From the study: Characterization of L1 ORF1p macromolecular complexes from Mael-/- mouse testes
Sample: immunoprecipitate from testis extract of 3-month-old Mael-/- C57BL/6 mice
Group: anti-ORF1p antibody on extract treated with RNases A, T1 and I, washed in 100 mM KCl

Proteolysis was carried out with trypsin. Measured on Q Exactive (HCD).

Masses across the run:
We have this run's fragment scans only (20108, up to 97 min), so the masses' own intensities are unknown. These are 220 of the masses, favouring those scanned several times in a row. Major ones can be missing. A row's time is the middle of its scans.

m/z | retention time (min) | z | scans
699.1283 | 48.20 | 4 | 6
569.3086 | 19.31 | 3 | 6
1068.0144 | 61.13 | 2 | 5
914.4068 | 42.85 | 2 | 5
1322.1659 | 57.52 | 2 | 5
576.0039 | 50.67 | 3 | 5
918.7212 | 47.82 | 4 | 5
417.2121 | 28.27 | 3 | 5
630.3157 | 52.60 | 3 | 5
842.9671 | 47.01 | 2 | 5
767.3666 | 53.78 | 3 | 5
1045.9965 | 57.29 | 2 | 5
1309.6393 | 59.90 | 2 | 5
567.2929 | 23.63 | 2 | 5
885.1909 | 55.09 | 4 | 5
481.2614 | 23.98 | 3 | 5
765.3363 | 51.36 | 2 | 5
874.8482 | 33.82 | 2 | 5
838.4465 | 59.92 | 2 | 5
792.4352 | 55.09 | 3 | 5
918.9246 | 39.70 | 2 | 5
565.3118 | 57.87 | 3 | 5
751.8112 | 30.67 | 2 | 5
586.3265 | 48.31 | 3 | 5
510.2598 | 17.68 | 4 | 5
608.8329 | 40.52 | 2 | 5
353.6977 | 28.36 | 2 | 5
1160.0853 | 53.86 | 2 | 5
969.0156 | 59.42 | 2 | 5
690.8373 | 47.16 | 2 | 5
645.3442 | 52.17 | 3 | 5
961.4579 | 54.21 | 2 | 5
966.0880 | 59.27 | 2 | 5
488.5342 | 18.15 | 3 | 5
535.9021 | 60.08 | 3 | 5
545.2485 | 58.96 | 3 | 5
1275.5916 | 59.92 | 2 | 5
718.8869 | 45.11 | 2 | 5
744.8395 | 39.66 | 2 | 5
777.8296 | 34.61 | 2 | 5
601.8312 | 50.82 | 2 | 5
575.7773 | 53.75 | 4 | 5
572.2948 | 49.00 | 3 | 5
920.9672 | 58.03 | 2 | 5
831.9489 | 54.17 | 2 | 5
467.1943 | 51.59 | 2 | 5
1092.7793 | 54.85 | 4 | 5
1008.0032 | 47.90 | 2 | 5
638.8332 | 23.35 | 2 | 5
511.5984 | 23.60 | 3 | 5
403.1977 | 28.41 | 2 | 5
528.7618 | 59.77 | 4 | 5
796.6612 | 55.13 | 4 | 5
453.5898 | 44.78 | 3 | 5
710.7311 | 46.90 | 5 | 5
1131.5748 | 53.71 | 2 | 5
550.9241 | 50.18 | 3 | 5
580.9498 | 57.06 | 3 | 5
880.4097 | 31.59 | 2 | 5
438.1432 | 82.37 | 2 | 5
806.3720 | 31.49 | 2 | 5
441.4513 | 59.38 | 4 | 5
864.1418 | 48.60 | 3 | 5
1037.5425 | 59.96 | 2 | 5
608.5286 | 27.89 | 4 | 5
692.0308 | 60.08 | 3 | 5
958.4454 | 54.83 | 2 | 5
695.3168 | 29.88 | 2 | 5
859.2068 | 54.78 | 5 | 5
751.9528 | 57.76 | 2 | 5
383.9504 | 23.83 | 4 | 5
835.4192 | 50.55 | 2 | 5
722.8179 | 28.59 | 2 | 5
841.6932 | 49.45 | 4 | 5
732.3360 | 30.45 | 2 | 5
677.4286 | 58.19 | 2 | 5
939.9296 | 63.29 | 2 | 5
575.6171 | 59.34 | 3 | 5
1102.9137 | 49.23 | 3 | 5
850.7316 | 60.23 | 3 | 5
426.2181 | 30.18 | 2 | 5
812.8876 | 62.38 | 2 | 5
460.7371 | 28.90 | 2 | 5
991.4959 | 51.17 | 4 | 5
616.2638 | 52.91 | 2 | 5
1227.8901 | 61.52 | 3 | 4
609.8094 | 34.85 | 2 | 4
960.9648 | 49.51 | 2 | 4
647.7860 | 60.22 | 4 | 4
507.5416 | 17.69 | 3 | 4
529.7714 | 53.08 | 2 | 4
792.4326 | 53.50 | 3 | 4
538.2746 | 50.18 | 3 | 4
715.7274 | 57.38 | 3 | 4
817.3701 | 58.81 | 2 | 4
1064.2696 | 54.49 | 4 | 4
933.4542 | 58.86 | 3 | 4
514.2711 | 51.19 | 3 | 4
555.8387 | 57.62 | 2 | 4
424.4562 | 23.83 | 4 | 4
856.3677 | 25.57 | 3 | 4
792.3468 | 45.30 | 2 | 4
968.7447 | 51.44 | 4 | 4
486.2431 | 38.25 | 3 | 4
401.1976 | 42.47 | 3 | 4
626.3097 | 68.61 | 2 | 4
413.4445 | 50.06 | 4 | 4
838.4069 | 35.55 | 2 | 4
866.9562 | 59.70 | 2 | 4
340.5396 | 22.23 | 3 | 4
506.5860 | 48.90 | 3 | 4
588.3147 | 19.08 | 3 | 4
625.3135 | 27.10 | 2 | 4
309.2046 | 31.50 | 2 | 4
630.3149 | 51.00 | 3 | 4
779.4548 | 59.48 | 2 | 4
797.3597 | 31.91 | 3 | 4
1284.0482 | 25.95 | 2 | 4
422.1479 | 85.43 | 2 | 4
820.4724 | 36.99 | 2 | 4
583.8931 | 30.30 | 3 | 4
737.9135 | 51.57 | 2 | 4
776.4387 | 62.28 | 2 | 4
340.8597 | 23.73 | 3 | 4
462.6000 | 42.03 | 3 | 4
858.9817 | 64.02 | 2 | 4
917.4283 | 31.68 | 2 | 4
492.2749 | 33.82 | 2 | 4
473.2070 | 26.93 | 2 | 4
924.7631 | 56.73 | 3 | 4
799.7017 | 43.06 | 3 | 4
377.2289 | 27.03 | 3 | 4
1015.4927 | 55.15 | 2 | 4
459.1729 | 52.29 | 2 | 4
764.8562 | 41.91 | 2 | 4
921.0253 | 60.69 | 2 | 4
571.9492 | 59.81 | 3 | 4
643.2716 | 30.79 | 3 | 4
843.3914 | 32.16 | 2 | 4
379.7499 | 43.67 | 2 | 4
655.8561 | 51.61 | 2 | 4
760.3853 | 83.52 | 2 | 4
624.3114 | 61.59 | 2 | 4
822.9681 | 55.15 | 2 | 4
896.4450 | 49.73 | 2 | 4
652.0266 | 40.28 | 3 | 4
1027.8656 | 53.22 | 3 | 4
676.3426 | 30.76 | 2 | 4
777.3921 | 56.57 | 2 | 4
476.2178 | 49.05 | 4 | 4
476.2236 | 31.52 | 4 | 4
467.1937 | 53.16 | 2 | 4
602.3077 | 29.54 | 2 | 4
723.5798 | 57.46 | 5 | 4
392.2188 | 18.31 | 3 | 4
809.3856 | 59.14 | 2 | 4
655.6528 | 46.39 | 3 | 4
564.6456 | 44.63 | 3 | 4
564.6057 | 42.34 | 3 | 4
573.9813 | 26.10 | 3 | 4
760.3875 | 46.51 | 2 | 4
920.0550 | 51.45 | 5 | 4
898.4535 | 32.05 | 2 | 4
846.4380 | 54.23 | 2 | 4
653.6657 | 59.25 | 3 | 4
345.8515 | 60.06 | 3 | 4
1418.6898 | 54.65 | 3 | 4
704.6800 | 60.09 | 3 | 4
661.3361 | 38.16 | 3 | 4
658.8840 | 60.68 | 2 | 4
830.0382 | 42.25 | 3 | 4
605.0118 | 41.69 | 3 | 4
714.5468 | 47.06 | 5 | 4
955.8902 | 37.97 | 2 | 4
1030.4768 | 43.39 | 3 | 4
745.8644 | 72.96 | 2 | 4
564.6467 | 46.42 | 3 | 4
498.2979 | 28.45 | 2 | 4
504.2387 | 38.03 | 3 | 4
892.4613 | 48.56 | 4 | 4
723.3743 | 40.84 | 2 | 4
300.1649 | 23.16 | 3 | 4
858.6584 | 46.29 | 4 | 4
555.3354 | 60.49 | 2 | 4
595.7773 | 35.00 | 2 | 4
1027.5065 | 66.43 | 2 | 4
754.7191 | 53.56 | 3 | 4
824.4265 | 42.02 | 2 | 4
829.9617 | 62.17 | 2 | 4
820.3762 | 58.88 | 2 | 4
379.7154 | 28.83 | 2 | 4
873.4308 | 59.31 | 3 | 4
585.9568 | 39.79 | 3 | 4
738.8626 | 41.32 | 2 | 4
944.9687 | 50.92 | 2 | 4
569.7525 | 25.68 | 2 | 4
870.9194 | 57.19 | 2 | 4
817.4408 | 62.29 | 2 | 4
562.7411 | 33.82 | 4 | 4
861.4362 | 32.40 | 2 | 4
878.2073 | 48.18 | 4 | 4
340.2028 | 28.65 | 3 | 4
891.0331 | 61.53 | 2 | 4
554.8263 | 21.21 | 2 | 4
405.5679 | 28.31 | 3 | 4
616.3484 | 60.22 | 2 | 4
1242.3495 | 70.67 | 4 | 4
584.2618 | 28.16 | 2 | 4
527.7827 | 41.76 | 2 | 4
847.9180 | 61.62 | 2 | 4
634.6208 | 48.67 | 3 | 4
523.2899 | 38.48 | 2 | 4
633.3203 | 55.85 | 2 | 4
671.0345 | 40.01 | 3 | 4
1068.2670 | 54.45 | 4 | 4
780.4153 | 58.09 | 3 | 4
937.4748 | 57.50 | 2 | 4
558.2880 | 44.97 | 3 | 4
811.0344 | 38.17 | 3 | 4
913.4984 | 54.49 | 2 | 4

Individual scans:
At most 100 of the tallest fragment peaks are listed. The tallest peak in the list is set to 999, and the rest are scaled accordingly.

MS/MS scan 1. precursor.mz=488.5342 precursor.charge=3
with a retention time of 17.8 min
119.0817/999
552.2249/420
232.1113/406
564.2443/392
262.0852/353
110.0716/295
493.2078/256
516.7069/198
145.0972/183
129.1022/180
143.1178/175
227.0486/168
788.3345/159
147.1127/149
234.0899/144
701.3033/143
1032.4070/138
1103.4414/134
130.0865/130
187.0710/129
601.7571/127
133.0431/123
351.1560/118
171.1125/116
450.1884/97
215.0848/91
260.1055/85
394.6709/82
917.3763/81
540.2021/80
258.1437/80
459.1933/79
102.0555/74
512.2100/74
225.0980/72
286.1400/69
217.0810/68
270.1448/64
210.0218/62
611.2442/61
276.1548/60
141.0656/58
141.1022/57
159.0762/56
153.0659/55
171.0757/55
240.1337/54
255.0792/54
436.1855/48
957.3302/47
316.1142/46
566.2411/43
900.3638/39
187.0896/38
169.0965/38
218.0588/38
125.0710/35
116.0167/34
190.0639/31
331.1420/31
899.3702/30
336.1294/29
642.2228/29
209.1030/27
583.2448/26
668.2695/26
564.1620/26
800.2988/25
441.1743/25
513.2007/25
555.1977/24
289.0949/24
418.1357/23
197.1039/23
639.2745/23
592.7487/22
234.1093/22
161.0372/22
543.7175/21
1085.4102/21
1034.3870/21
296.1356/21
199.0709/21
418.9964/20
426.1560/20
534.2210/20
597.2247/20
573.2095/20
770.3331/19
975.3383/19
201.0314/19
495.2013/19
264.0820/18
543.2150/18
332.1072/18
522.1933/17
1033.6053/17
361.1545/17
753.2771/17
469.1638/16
Match: TC[+57.0215]VADESHAGC[+57.0215]EK (0.99)
Labelled peaks: y(10)^2+ = 552.2249; internal C[+57.0215]V-28 = 232.1113; y(5) = 564.2443; b(2) = 262.0852; imm. H = 110.0716; y(4) = 493.2078; y(9)^2+ = 516.7069; y(1)-18 = 129.1022; internal VA-28 = 143.1178; y(7) = 788.3345; y(1) = 147.1127; a(2) = 234.0899; y(6) = 701.3033; y(9) = 1032.4070; y(10) = 1103.4414; y(1)-17 = 130.0865; internal AD = 187.0710; y(11)^2+ = 601.7571; imm. C(cam) = 133.0431; y(6)^2+ = 351.1560; internal VA = 171.1125; y(8)-18^2+ = 450.1884; internal C[+57.0215]V = 260.1055; y(7)^2+ = 394.6709; y(8) = 917.3763; y(2)-18 = 258.1437; y(8)^2+ = 459.1933; imm. E = 102.0555; internal SH = 225.0980; internal VAD = 286.1400; internal ES = 217.0810; y(2) = 276.1548; internal AD-28 = 159.0762; y(3) = 436.1855; internal ADE = 316.1142; internal GC[+57.0215] = 218.0588; internal GC[+57.0215]-28 = 190.0639; internal C[+57.0215]VA = 331.1420; y(8)-18 = 899.3702; internal HA = 209.1030; internal AGC[+57.0215] = 289.0949; internal AGC[+57.0215]E = 418.1357; internal SH-28 = 197.1039; y(11)-18^2+ = 592.7487; y(10)-18^2+ 13C = 543.7175; internal SHA = 296.1356; internal ES-18 = 199.0709; internal HAGC[+57.0215] = 426.1560; y(10)-18^2+ = 543.2150; internal DES = 332.1072; b(3) = 361.1545; internal DESH = 469.1638

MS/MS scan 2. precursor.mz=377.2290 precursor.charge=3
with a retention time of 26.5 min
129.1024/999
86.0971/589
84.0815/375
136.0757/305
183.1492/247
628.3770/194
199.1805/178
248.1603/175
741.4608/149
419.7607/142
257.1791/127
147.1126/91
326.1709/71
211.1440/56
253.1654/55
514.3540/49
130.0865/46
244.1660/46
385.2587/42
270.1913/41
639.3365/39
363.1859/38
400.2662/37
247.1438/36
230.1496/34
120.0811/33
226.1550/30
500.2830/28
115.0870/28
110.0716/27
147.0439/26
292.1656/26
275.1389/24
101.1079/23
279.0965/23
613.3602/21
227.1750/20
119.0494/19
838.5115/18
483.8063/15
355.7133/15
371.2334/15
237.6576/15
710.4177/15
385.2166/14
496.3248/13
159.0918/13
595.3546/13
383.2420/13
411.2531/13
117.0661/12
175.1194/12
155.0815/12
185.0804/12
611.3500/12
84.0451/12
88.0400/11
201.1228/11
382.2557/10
Match: YKPLDLRPK (0.99)
Labelled peaks: y(1)-18 = 129.1024; imm. L/I = 86.0971; imm. K-17 = 84.0815; imm. Y = 136.0757; y(5) = 628.3770; y(6) = 741.4608; y(7)^2+ = 419.7607; y(4)^2+ = 257.1791; y(1) = 147.1126; internal PLD = 326.1709; y(1)-17 = 130.0865; y(2) = 244.1660; y(3) = 400.2662; y(2)-18 = 226.1550; b(2) = 292.1656; b(2)-17 = 275.1389; imm. K = 101.1079; y(7) = 838.5115; y(8)^2+ = 483.8063; y(6)^2+ = 371.2334; internal DLR = 385.2166; y(4)-17 = 496.3248; internal PLDLR = 595.3546; y(3)-17 = 383.2420; y(5)-17 = 611.3500; imm. D = 88.0400; y(3)-18 = 382.2557

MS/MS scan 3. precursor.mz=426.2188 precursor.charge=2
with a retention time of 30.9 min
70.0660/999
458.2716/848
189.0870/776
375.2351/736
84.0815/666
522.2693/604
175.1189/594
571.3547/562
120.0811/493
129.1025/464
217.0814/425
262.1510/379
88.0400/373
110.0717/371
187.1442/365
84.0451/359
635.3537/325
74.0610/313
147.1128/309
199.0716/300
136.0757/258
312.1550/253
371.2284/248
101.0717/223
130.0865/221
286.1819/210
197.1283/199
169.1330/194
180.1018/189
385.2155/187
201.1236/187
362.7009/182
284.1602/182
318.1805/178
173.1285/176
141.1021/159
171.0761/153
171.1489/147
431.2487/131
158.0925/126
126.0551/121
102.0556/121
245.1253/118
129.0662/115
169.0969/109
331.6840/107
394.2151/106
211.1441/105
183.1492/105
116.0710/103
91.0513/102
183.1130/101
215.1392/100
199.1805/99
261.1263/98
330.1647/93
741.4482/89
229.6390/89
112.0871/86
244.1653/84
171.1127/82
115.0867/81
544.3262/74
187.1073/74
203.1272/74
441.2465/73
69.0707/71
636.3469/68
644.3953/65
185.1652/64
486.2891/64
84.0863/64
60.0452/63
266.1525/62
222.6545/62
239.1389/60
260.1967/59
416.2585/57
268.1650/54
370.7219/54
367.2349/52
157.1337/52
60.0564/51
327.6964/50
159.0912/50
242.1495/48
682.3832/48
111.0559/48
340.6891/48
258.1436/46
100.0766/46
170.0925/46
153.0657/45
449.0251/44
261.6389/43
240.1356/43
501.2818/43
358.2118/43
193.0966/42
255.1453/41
Match: DTLM[+15.9949]ISR (0.95)
Labelled peaks: y(4)-64 = 458.2716; a(2) = 189.0870; y(3) = 375.2351; y(4) = 522.2693; y(1) = 175.1189; y(5)-64 = 571.3547; b(2) = 217.0814; y(2) = 262.1510; a(1) = 88.0400; y(5) = 635.3537; imm. T = 74.0610; b(2)-18 = 199.0716; b(3)-18 = 312.1550; y(5)-64^2+ = 286.1819; y(5)^2+ = 318.1805; y(1)-17 = 158.0925; y(2)-17 = 245.1253; b(3) = 330.1647; y(4)-64^2+ = 229.6390; imm. R-17 = 112.0871; imm. S = 60.0452; y(4)^2+ = 261.6389; y(3)-17 = 358.2118

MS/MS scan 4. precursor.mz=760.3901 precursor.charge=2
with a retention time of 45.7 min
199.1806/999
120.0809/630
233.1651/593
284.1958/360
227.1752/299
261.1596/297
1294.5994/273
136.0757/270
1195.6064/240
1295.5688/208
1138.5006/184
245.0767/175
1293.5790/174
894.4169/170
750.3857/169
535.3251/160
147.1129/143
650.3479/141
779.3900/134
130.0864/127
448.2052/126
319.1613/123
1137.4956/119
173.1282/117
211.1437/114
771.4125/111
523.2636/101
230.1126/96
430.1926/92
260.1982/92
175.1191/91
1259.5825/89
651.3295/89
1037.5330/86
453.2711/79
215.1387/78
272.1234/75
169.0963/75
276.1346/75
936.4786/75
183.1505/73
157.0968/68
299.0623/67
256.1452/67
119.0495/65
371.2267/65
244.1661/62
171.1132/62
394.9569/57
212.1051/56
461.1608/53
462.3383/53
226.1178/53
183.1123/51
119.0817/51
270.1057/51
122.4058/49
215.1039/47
Match: IIGVDENEDFQLK (0.60); IIGVDENEDFQIK (0.25)
These differ only by I and L, which have the same mass.
Labelled peaks (best match): a(2) = 199.1806; imm. F = 120.0809; b(3) = 284.1958; b(2) = 227.1752; y(11) = 1293.5790; y(4) = 535.3251; y(1) = 147.1129; y(5) = 650.3479; y(6) = 779.3900; y(1)-17 = 130.0864; y(9) = 1137.4956; y(2) = 260.1982; internal GVD = 272.1234; y(3)-17 = 371.2267

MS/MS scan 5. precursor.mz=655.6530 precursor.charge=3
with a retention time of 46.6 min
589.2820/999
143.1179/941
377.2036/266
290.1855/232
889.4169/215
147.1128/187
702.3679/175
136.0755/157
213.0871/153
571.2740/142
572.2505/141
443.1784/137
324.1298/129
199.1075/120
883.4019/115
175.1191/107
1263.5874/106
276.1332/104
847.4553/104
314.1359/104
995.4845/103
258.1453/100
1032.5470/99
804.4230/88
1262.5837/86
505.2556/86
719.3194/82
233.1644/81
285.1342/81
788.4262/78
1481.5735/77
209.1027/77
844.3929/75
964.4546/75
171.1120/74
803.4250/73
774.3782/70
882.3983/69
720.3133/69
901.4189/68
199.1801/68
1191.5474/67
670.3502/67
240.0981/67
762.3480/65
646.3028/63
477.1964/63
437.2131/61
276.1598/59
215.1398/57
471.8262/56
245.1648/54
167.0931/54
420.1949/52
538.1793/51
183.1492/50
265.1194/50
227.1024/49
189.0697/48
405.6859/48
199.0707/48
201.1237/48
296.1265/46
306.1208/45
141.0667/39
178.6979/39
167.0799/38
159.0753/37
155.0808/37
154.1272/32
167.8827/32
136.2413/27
Match: [+57.0215]-LFTFHADIC[+57.0215]TLPDTEK (0.85)
Labelled peaks: y(5) = 589.2820; a(1) = 143.1179; y(3) = 377.2036; a(2) = 290.1855; b(7) = 889.4169; y(1) = 147.1128; y(6) = 702.3679; internal PD = 213.0871; y(5)-18 = 571.2740; y(5)-17 = 572.2505; internal PDTE = 443.1784; internal HAD = 324.1298; b(10) = 1263.5874; internal PDT = 314.1359; y(2)-18 = 258.1453; y(11) = 1262.5837; internal FH = 285.1342; internal HA = 209.1027; b(1) = 171.1120; y(7) = 803.4250; b(6) = 774.3782; y(10) = 1191.5474; internal HADI = 437.2131; y(2) = 276.1598; internal TL = 215.1398; internal PDT-18 = 296.1265

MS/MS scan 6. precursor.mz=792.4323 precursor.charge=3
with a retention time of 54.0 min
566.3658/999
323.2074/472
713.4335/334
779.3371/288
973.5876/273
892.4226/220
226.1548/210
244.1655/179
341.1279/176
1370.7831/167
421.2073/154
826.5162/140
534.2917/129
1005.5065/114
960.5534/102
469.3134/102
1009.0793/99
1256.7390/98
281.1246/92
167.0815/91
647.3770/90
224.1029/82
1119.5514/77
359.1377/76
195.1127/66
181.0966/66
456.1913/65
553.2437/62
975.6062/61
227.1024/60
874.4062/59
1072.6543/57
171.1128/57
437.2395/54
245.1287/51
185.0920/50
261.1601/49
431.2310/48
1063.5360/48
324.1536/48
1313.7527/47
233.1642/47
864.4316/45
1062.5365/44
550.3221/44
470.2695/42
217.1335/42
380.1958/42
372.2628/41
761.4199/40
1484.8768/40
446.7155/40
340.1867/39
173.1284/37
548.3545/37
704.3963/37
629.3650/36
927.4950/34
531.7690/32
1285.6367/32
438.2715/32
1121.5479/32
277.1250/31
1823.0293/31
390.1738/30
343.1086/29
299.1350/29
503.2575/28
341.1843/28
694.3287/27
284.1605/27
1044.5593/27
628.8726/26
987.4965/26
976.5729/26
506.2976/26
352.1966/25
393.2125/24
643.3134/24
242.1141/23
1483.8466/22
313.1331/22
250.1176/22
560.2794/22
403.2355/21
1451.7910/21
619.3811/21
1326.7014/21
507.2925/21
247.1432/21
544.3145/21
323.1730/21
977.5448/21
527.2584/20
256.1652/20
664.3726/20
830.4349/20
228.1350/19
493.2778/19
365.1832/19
Match: PTC[+57.0215]PPPELLGGPSVFIFPPKPK (0.99)
Labelled peaks: y(5) = 566.3658; internal PPK = 323.2074; y(6) = 713.4335; b(7) = 779.3371; y(8) = 973.5876; b(8) = 892.4226; y(2)-18 = 226.1548; y(2) = 244.1655; b(3)-18 = 341.1279; y(13) = 1370.7831; internal PPPE = 421.2073; y(7) = 826.5162; internal PPPEL = 534.2917; b(9) = 1005.5065; y(18)^2+ = 960.5534; y(4) = 469.3134; y(19)^2+ = 1009.0793; y(11) = 1256.7390; internal PS-18 = 167.0815; internal PPPELL = 647.3770; internal GPS-18 = 224.1029; b(11) = 1119.5514; b(3) = 359.1377; internal PP = 195.1127; b(2)-18 = 181.0966; b(4) = 456.1913; b(5) = 553.2437; internal PE = 227.1024; b(8)-18 = 874.4062; y(9) = 1072.6543; a(2) = 171.1128; internal PPEL = 437.2395; internal FP = 245.1287; internal PS = 185.0920; internal FI = 261.1601; internal PSVF = 431.2310; b(10) 13C = 1063.5360; internal PPE = 324.1536; y(12) = 1313.7527; internal FI-28 = 233.1642; a(8) = 864.4316; b(10) = 1062.5365; internal PPELL = 550.3221; internal FP-28 = 217.1335; y(3) = 372.2628; internal PEL = 340.1867; internal GGPS = 299.1350; internal GPSV = 341.1843; internal PSV = 284.1605; y(11)^2+ = 628.8726; b(9)-18 = 987.4965; internal GPS = 242.1141; internal VFIF = 507.2925; internal VF = 247.1432; internal PSVFI = 544.3145; internal LGG = 228.1350

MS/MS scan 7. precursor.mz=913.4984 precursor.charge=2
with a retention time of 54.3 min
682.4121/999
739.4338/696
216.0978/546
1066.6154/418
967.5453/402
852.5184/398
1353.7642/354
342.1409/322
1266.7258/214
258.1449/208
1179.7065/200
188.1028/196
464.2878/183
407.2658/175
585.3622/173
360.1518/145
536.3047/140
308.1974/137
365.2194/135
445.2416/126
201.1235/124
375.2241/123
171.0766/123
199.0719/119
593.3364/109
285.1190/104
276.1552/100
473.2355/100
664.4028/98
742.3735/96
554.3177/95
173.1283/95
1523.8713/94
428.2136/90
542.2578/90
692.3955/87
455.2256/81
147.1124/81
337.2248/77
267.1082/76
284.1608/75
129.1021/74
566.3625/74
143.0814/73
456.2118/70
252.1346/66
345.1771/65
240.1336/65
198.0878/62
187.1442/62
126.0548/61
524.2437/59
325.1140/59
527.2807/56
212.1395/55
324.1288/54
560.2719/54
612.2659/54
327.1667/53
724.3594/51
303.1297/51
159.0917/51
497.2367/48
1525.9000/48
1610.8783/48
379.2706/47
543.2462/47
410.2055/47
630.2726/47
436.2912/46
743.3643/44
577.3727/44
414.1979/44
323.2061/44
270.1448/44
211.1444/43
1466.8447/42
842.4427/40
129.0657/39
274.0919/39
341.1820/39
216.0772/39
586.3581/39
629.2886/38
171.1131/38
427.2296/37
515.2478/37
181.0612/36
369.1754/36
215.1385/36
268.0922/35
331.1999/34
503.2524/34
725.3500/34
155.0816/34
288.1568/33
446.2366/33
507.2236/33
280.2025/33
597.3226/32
Match: NTSGLSSLVDLGPPLVEK (0.99)
Labelled peaks: y(6) = 682.4121; y(7) = 739.4338; b(2) = 216.0978; y(10) = 1066.6154; y(9) = 967.5453; y(8) = 852.5184; y(13) = 1353.7642; b(4)-18 = 342.1409; y(12) = 1266.7258; y(2)-18 = 258.1449; y(11) = 1179.7065; a(2) = 188.1028; internal PPLV = 407.2658; y(5) = 585.3622; b(4) = 360.1518; internal PPLVE = 536.3047; internal PPL = 308.1974; internal LGPP = 365.2194; a(5) = 445.2416; internal LS = 201.1235; y(3) = 375.2241; b(2)-17 = 199.0719; b(3)-18 = 285.1190; y(2) = 276.1552; b(5) = 473.2355; y(6)-18 = 664.4028; b(8)-18 = 742.3735; internal LS-28 = 173.1283; y(15) = 1523.8713; b(6)-18 = 542.2578; b(5)-18 = 455.2256; y(1) = 147.1124; y(1)-18 = 129.1021; b(5)-17 = 456.2118; internal GPP = 252.1346; internal SGLS = 345.1771; b(2)-18 = 198.0878; b(6) = 560.2719; b(3) = 303.1297; b(6)-17 = 543.2462; b(7)-17 = 630.2726; b(8)-17 = 743.3643; internal LSS-18 = 270.1448; internal PL = 211.1444; y(14) = 1466.8447; b(7)-18 = 629.2886; internal GL = 171.1131; internal GP = 155.0816; internal LSS = 288.1568

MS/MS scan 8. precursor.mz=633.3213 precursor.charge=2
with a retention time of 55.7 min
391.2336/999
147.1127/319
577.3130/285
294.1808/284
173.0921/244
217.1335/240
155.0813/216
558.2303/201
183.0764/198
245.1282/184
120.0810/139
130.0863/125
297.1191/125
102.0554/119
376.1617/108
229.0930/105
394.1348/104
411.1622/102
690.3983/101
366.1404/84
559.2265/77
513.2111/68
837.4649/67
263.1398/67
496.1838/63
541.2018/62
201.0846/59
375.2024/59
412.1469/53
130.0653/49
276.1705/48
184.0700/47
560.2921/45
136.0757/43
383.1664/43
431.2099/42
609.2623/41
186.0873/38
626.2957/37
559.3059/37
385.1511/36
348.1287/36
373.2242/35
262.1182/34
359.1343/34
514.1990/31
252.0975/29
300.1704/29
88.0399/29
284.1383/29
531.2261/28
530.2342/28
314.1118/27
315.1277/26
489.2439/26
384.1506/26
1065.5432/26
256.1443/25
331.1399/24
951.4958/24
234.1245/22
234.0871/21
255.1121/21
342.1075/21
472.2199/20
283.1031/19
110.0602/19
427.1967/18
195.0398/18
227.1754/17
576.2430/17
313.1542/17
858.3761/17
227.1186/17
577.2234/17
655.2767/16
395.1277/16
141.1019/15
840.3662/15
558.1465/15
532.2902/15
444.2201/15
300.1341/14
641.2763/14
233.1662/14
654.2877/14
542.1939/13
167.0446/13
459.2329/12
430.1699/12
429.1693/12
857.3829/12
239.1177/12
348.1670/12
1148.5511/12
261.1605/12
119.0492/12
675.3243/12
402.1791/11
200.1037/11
Match: EANNFLWPFK (0.99)
Labelled peaks: y(3) = 391.2336; y(1) = 147.1127; y(4) = 577.3130; y(2) = 294.1808; a(2) = 173.0921; internal PF-28 = 217.1335; b(5)-18 = 558.2303; b(2)-18 = 183.0764; internal PF = 245.1282; imm. F = 120.0810; y(1)-17 = 130.0863; b(3)-18 = 297.1191; a(1) = 102.0554; internal NNF = 376.1617; internal NN = 229.0930; b(4)-18 = 411.1622; y(5) = 690.3983; y(6) = 837.4649; b(2) = 201.0846; internal NFL = 375.2024; b(4)-17 = 412.1469; y(2)-18 = 276.1705; y(4)-17 = 560.2921; internal WPF = 431.2099; internal AN = 186.0873; y(4)-18 = 559.3059; y(3)-18 = 373.2242; internal NF = 262.1182; internal LW = 300.1704; internal WP = 284.1383; b(3) = 315.1277; internal NNFL = 489.2439; y(8) = 1065.5432; internal WP-28 = 256.1443; y(7) = 951.4958; internal NF-28 = 234.1245; b(5) = 576.2430; b(7)-17 = 858.3761; internal FL-28 = 233.1662; b(4) = 429.1693; b(7)-18 = 857.3829; internal FL = 261.1605

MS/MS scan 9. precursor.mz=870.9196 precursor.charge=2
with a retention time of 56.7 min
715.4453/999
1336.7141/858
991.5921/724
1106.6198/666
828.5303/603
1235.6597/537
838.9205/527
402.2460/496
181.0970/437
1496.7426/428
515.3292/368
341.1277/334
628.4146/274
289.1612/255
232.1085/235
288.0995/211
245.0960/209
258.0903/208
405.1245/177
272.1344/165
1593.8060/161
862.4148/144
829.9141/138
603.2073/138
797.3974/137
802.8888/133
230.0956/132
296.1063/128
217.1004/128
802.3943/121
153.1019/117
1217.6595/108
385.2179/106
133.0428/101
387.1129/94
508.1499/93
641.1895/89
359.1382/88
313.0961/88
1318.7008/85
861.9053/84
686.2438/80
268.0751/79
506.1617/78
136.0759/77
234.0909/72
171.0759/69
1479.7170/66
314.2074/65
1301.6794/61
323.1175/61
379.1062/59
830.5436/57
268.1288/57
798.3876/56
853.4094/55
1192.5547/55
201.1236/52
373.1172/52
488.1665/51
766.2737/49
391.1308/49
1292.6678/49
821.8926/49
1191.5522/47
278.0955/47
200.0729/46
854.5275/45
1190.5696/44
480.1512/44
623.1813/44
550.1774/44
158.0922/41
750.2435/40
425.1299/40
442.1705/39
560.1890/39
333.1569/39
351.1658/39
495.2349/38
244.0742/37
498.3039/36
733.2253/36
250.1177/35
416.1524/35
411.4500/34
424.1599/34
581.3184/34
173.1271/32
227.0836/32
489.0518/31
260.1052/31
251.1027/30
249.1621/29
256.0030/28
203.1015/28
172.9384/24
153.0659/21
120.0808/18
Match: M[+15.9949]PC[+57.0215]TEDYLSLILNR (0.99)
Labelled peaks: y(6) = 715.4453; y(11) = 1336.7141; y(8) = 991.5921; y(9) = 1106.6198; y(7) = 828.5303; y(10) = 1235.6597; p-64^2+ = 838.9205; y(3) = 402.2460; b(2)-64 = 181.0970; y(12) = 1496.7426; y(4) = 515.3292; b(3)-64 = 341.1277; y(5) = 628.4146; y(2) = 289.1612; b(2) = 245.0960; internal PC[+57.0215] = 258.0903; b(3) = 405.1245; y(2)-17 = 272.1344; y(13) = 1593.8060; p-18^2+ 13C = 862.4148; internal PC[+57.0215]TED = 603.2073; y(13)^2+ = 797.3974; internal PC[+57.0215]-28 = 230.0956; a(2) = 217.1004; y(10)-18 = 1217.6595; y(3)-17 = 385.2179; imm. C(cam) = 133.0428; b(3)-18 = 387.1129; internal PC[+57.0215]T = 359.1382; y(11)-18 = 1318.7008; p-18^2+ = 861.9053; b(6)-64 = 686.2438; imm. Y = 136.0759; y(12)-17 = 1479.7170; internal LSL = 314.2074; internal LS = 201.1236; internal C[+57.0215]TE-18 = 373.1172; b(4)-18 = 488.1665; internal PC[+57.0215]TEDY = 766.2737; internal C[+57.0215]TE = 391.1308; y(1)-17 = 158.0922; b(6) = 750.2435; y(4)-17 = 498.3039; internal LS-28 = 173.1271; b(2)-18 = 227.0836

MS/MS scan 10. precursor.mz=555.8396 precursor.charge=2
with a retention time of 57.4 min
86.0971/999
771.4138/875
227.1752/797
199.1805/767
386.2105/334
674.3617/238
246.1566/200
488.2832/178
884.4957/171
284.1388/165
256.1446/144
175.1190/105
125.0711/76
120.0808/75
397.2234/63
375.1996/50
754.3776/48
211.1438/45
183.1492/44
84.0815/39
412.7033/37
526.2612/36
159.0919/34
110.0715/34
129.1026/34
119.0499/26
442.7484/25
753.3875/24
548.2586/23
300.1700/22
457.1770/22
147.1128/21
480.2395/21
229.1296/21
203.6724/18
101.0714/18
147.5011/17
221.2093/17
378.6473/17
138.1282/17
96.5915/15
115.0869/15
Match: LLLPWLEAR (0.99)
Labelled peaks: imm. L/I = 86.0971; y(6) = 771.4138; b(2) = 227.1752; a(2) = 199.1805; y(6)^2+ = 386.2105; y(5) = 674.3617; y(2) = 246.1566; y(4) = 488.2832; y(7) = 884.4957; internal PW = 284.1388; internal PW-28 = 256.1446; y(1) = 175.1190; internal LPW = 397.2234; y(3) = 375.1996; internal LP = 211.1438; internal LP-28 = 183.1492; imm. W = 159.0919; y(7)^2+ = 442.7484; internal WL = 300.1700; y(2)-17 = 229.1296

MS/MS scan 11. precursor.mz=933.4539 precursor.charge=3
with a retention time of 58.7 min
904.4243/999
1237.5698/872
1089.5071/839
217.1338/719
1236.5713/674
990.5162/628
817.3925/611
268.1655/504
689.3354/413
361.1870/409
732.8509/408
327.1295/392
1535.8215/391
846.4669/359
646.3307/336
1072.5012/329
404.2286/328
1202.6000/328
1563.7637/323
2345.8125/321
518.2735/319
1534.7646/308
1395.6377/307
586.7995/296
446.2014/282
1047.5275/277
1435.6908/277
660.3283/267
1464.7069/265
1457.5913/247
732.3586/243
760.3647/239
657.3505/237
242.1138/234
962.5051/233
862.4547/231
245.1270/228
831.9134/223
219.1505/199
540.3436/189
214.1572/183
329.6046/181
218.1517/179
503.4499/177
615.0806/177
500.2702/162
Match: SGPFGQIFRPDNFVFGQSGAGNNWAK (0.99)
Labelled peaks: y(9) = 904.4243; y(12) 13C = 1237.5698; y(11) = 1089.5071; internal PF-28 = 217.1338; y(12) = 1236.5713; b(9) = 990.5162; y(8) = 817.3925; y(6) = 689.3354; internal NFV = 361.1870; y(14)-18^2+ = 732.8509; internal PDN = 327.1295; y(3) = 404.2286; b(11) = 1202.6000; y(4) = 518.2735; b(5) = 446.2014; y(14)-18 = 1464.7069; b(13)^2+ = 732.3586; y(7) = 760.3647; b(3) = 242.1138; internal PF = 245.1270; y(2) = 218.1517

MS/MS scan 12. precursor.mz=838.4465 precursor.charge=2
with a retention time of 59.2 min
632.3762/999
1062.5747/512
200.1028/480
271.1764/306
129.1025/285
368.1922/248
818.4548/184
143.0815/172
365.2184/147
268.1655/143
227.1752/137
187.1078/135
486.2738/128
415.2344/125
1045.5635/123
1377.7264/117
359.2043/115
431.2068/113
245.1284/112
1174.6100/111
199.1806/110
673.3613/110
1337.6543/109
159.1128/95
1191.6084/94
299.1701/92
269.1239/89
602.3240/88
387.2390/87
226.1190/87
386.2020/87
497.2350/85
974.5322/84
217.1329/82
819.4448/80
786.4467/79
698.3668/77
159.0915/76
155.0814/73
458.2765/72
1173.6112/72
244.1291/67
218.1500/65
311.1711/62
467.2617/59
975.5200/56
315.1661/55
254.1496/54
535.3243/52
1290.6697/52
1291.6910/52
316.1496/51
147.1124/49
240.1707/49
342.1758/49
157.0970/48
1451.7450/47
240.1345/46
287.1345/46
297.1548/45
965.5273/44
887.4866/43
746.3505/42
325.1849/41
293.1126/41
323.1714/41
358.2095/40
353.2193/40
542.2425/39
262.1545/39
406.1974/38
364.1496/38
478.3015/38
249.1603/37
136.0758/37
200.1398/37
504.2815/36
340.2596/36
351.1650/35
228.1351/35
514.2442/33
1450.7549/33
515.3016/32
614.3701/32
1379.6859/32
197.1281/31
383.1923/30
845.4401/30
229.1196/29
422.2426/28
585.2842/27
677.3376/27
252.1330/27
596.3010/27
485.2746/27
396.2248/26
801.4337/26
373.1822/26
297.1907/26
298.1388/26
Match: AAGVSVEPFWPGLFAK (0.99)
Labelled peaks: y(6) = 632.3762; y(9) = 1062.5747; b(3) = 200.1028; a(4) = 271.1764; y(1)-18 = 129.1025; b(5)-18 = 368.1922; y(7) = 818.4548; b(2) = 143.0815; y(3) = 365.2184; internal PGL = 268.1655; internal VS = 187.1078; internal PGLFA = 486.2738; internal PGLF = 415.2344; y(12) = 1377.7264; internal PFW = 431.2068; internal PF = 245.1284; internal VS-28 = 159.1128; y(10) = 1191.6084; b(4) = 299.1701; internal GVS-18 = 226.1190; b(5) = 386.2020; internal PF-28 = 217.1329; internal PFWPGL = 698.3668; imm. W = 159.0915; internal PG = 155.0814; y(10)-18 = 1173.6112; internal GVS = 244.1291; y(2) = 218.1500; b(6)-18 = 467.2617; internal AGVS = 315.1661; y(5) = 535.3243; internal SVE = 316.1496; y(1) = 147.1124; internal GV = 157.0970; y(8) = 965.5273; a(5) = 358.2095; y(4) = 478.3015; y(2)-18 = 200.1398; internal AGV = 228.1351; internal VE = 229.1196; internal PFWPG = 585.2842; b(7)-18 = 596.3010; b(6) = 485.2746; y(7)-17 = 801.4337; internal SVE-18 = 298.1388

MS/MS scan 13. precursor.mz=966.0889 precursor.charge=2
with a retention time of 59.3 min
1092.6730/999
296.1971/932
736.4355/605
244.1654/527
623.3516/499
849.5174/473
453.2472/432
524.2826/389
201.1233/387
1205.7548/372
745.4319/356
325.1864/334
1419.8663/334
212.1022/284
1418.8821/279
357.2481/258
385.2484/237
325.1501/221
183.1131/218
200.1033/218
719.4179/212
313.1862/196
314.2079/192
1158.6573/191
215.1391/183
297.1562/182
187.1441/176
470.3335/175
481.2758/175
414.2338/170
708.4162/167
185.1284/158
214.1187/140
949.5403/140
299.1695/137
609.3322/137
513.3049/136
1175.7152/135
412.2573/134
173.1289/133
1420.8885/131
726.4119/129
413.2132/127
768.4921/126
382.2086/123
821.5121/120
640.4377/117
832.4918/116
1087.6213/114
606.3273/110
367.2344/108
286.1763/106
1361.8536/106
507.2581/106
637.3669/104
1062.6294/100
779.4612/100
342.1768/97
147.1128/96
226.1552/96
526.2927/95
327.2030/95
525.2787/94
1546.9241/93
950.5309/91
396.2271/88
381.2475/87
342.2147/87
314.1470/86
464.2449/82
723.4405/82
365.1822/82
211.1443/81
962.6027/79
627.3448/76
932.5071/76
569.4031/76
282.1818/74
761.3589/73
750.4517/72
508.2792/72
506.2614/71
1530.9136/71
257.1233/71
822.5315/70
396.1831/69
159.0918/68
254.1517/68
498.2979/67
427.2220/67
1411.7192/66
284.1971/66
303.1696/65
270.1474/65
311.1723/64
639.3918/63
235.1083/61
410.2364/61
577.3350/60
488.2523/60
Match: VTIAQGGVLPNIQAVLLPK (0.99)
Labelled peaks: y(10) = 1092.6730; b(3)-18 = 296.1971; y(2) = 244.1654; internal PNIQAV = 623.3516; internal PNIQ = 453.2472; internal PNIQA = 524.2826; b(2) = 201.1233; y(11) = 1205.7548; internal LPN = 325.1864; y(14) = 1418.8821; y(3) = 357.2481; b(4) = 385.2484; b(2)-18 = 183.1131; internal IAQ = 313.1862; b(3) = 314.2079; y(4) = 470.3335; internal TIAQ = 414.2338; internal GGV = 214.1187; internal QAV = 299.1695; b(7)-18 = 609.3322; b(5) = 513.3049; internal IQAV = 412.2573; a(2) = 173.1289; b(8) = 726.4119; y(7) = 768.4921; y(6) = 640.4377; b(4)-18 = 367.2344; internal TIA = 286.1763; y(13) = 1361.8536; internal QGGV = 342.1768; y(1) = 147.1128; y(2)-18 = 226.1552; internal GGVL = 327.2030; y(15) = 1546.9241; internal AQGG = 314.1470; b(7) = 627.3448; y(5) = 569.4031; internal AQG = 257.1233; internal AVL = 284.1971

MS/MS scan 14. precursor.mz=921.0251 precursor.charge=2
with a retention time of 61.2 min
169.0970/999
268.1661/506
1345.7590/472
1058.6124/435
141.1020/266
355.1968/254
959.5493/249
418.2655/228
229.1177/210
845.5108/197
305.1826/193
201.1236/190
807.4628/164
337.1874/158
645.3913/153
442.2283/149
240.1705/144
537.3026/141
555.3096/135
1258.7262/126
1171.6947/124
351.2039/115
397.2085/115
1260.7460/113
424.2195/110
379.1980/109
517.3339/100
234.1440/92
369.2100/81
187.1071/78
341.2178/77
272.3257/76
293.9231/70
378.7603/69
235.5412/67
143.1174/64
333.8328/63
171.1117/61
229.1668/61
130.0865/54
Match: VEPAVSSIVNSIQVLASK (0.99)
Labelled peaks: internal PA = 169.0970; internal PAV = 268.1661; y(13) = 1345.7590; y(10) = 1058.6124; internal PA-28 = 141.1020; internal PAVS = 355.1968; y(9) = 959.5493; y(4) = 418.2655; b(2) = 229.1177; y(8) = 845.5108; y(3) = 305.1826; a(2) = 201.1236; y(6) = 645.3913; internal PAVSS = 442.2283; internal PAVSSI = 555.3096; y(12) = 1258.7262; y(11) = 1171.6947; b(4) = 397.2085; b(4)-18 = 379.1980; y(5) = 517.3339; y(2) = 234.1440; a(4) = 369.2100; internal VS = 187.1071; internal IQV = 341.2178; internal AV-28 = 143.1174; internal AV = 171.1117; y(1)-17 = 130.0865

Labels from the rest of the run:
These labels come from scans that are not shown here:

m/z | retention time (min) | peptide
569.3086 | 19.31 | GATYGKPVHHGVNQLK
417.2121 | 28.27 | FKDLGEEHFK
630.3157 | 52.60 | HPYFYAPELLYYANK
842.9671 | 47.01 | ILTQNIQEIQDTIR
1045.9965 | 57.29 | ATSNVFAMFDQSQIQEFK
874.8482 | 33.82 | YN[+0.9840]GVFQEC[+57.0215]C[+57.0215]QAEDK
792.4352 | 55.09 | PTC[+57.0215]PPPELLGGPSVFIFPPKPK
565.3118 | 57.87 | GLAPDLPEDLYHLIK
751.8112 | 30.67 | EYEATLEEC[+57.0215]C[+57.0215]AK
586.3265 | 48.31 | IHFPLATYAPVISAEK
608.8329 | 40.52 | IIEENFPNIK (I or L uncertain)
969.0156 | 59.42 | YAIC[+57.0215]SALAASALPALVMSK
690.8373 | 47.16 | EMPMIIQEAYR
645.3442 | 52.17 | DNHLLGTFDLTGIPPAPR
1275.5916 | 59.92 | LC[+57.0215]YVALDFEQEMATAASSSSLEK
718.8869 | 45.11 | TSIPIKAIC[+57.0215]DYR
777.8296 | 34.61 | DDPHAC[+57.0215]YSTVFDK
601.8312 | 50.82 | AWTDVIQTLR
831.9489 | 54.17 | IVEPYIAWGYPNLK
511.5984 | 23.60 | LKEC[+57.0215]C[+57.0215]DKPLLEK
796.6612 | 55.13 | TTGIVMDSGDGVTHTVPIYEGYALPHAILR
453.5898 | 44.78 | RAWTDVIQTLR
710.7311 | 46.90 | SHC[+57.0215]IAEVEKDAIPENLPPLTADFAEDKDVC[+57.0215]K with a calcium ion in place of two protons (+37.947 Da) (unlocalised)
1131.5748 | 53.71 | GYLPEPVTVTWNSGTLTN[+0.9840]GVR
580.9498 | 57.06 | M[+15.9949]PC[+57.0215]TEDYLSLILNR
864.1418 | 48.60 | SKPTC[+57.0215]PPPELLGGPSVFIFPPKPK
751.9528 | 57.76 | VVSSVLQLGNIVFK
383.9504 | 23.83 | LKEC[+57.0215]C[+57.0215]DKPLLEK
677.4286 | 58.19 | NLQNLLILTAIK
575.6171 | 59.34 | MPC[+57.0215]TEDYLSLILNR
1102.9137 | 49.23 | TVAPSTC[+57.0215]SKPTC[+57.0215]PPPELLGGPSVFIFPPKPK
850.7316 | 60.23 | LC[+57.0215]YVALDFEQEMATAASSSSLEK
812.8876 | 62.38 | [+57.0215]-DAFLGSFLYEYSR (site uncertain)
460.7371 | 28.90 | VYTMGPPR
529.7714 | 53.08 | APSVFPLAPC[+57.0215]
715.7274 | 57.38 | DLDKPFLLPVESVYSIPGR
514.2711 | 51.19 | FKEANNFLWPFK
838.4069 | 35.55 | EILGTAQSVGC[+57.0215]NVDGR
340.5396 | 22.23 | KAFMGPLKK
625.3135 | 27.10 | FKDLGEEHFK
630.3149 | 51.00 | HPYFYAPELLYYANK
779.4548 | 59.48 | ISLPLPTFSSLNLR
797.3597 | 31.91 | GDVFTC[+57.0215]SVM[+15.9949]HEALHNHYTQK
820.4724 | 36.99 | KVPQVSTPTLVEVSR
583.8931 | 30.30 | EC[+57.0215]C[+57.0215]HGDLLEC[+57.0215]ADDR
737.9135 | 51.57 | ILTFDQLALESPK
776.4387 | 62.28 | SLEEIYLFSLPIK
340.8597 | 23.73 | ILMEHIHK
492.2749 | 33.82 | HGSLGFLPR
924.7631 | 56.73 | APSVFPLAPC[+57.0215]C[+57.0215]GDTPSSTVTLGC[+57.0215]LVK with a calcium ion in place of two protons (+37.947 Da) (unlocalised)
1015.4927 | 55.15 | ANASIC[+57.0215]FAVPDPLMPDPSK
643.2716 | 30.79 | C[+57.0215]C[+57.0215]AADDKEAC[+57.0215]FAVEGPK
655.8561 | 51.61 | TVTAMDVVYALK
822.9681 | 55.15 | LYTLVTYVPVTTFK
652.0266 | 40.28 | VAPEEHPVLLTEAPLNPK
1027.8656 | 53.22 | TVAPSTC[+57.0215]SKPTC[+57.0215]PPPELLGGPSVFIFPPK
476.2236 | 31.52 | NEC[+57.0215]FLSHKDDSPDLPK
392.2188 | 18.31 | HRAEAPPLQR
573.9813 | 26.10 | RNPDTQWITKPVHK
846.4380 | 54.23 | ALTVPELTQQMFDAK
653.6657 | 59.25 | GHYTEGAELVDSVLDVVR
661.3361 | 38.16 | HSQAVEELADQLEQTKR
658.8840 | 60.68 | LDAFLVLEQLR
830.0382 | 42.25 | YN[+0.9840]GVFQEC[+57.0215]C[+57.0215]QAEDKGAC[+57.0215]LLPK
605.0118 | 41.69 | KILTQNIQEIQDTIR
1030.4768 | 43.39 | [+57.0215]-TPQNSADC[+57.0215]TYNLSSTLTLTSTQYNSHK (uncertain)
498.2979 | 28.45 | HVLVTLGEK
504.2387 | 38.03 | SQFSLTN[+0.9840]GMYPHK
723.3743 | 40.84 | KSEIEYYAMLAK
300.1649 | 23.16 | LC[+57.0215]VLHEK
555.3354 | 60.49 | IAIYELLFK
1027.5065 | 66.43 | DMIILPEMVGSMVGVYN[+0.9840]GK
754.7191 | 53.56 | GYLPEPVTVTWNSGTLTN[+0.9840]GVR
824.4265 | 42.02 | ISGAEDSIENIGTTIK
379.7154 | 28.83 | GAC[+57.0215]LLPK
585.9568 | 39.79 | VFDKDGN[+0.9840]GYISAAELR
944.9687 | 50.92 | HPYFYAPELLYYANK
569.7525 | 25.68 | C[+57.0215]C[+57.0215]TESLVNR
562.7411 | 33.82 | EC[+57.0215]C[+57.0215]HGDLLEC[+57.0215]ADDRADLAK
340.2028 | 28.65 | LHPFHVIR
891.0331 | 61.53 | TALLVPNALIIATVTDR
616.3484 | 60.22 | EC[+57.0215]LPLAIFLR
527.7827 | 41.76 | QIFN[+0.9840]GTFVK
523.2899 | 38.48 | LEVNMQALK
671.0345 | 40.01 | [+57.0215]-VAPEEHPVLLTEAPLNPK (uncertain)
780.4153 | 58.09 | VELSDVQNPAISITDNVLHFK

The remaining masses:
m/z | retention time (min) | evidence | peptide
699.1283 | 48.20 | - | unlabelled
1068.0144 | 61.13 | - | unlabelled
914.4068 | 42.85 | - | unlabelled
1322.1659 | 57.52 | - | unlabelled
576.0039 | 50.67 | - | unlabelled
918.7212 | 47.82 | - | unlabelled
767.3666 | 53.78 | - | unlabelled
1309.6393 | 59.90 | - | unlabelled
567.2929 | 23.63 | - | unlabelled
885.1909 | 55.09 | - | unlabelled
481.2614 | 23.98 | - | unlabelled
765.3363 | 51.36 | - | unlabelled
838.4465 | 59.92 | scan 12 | AAGVSVEPFWPGLFAK
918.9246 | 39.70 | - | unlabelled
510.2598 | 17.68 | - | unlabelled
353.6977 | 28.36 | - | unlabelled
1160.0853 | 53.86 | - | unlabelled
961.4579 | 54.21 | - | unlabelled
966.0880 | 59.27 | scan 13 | VTIAQGGVLPNIQAVLLPK
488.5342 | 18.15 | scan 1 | TC[+57.0215]VADESHAGC[+57.0215]EK
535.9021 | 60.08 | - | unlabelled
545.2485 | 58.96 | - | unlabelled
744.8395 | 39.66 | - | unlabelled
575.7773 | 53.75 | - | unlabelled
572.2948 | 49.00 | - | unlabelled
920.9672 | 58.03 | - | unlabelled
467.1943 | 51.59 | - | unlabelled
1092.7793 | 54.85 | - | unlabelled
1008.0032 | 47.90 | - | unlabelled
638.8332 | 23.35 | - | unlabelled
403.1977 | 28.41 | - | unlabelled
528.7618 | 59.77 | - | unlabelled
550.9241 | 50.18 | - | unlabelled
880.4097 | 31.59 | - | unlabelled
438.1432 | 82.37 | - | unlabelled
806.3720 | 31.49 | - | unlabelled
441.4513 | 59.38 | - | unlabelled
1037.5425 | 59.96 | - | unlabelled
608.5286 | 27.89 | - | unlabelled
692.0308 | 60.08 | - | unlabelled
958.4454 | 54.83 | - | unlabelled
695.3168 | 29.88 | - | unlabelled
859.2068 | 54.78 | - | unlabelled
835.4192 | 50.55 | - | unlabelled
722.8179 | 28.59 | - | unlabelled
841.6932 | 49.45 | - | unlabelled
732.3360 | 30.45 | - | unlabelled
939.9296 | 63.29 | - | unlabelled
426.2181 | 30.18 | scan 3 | DTLM[+15.9949]ISR
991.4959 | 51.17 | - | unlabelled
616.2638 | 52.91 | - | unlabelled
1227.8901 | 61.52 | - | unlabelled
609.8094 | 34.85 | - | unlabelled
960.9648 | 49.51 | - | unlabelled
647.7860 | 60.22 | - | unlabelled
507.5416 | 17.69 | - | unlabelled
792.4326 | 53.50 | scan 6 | PTC[+57.0215]PPPELLGGPSVFIFPPKPK
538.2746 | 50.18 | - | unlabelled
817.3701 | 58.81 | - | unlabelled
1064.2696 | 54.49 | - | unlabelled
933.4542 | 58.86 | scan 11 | SGPFGQIFRPDNFVFGQSGAGNNWAK
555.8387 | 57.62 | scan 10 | LLLPWLEAR
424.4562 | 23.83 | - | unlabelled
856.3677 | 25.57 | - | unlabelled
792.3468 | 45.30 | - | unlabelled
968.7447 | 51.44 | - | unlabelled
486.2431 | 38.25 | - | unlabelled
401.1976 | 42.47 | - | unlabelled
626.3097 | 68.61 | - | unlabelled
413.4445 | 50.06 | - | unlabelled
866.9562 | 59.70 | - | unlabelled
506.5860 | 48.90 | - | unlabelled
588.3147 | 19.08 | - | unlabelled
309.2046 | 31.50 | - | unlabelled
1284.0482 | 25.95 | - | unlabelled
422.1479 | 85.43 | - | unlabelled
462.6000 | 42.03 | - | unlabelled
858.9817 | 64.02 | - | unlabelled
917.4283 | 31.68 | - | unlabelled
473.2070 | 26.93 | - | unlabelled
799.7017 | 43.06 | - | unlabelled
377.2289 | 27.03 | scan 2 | YKPLDLRPK
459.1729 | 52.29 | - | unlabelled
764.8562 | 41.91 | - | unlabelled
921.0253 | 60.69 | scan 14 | VEPAVSSIVNSIQVLASK
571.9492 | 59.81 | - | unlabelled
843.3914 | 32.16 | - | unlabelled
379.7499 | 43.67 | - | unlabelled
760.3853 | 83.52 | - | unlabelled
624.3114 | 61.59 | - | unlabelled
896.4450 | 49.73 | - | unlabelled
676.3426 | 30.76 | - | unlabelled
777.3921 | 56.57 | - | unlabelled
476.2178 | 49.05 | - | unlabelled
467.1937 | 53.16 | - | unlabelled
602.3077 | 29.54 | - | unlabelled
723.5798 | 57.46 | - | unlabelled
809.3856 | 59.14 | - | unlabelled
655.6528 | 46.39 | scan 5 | [+57.0215]-LFTFHADIC[+57.0215]TLPDTEK
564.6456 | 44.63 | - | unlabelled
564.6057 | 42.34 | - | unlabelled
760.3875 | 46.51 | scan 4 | IIGVDENEDFQLK (I or L uncertain)
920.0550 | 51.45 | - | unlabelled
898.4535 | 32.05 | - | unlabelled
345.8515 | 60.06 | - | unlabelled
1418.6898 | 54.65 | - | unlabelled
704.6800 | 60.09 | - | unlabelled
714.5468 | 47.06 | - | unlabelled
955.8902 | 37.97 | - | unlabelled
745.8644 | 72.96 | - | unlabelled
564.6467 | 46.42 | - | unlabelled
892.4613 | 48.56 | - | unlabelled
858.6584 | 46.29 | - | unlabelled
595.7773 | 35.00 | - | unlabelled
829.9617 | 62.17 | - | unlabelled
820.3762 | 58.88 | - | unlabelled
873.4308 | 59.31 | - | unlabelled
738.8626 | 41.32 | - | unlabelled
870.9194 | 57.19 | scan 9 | M[+15.9949]PC[+57.0215]TEDYLSLILNR
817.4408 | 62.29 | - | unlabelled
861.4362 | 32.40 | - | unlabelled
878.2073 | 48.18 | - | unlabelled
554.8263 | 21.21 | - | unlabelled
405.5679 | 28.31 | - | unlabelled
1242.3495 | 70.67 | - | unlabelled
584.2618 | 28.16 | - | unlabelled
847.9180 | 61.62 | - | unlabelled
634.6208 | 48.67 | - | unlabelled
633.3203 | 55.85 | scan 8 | EANNFLWPFK
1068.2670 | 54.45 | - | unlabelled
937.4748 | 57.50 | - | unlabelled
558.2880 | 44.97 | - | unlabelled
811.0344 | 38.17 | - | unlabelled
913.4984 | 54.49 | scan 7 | NTSGLSSLVDLGPPLVEK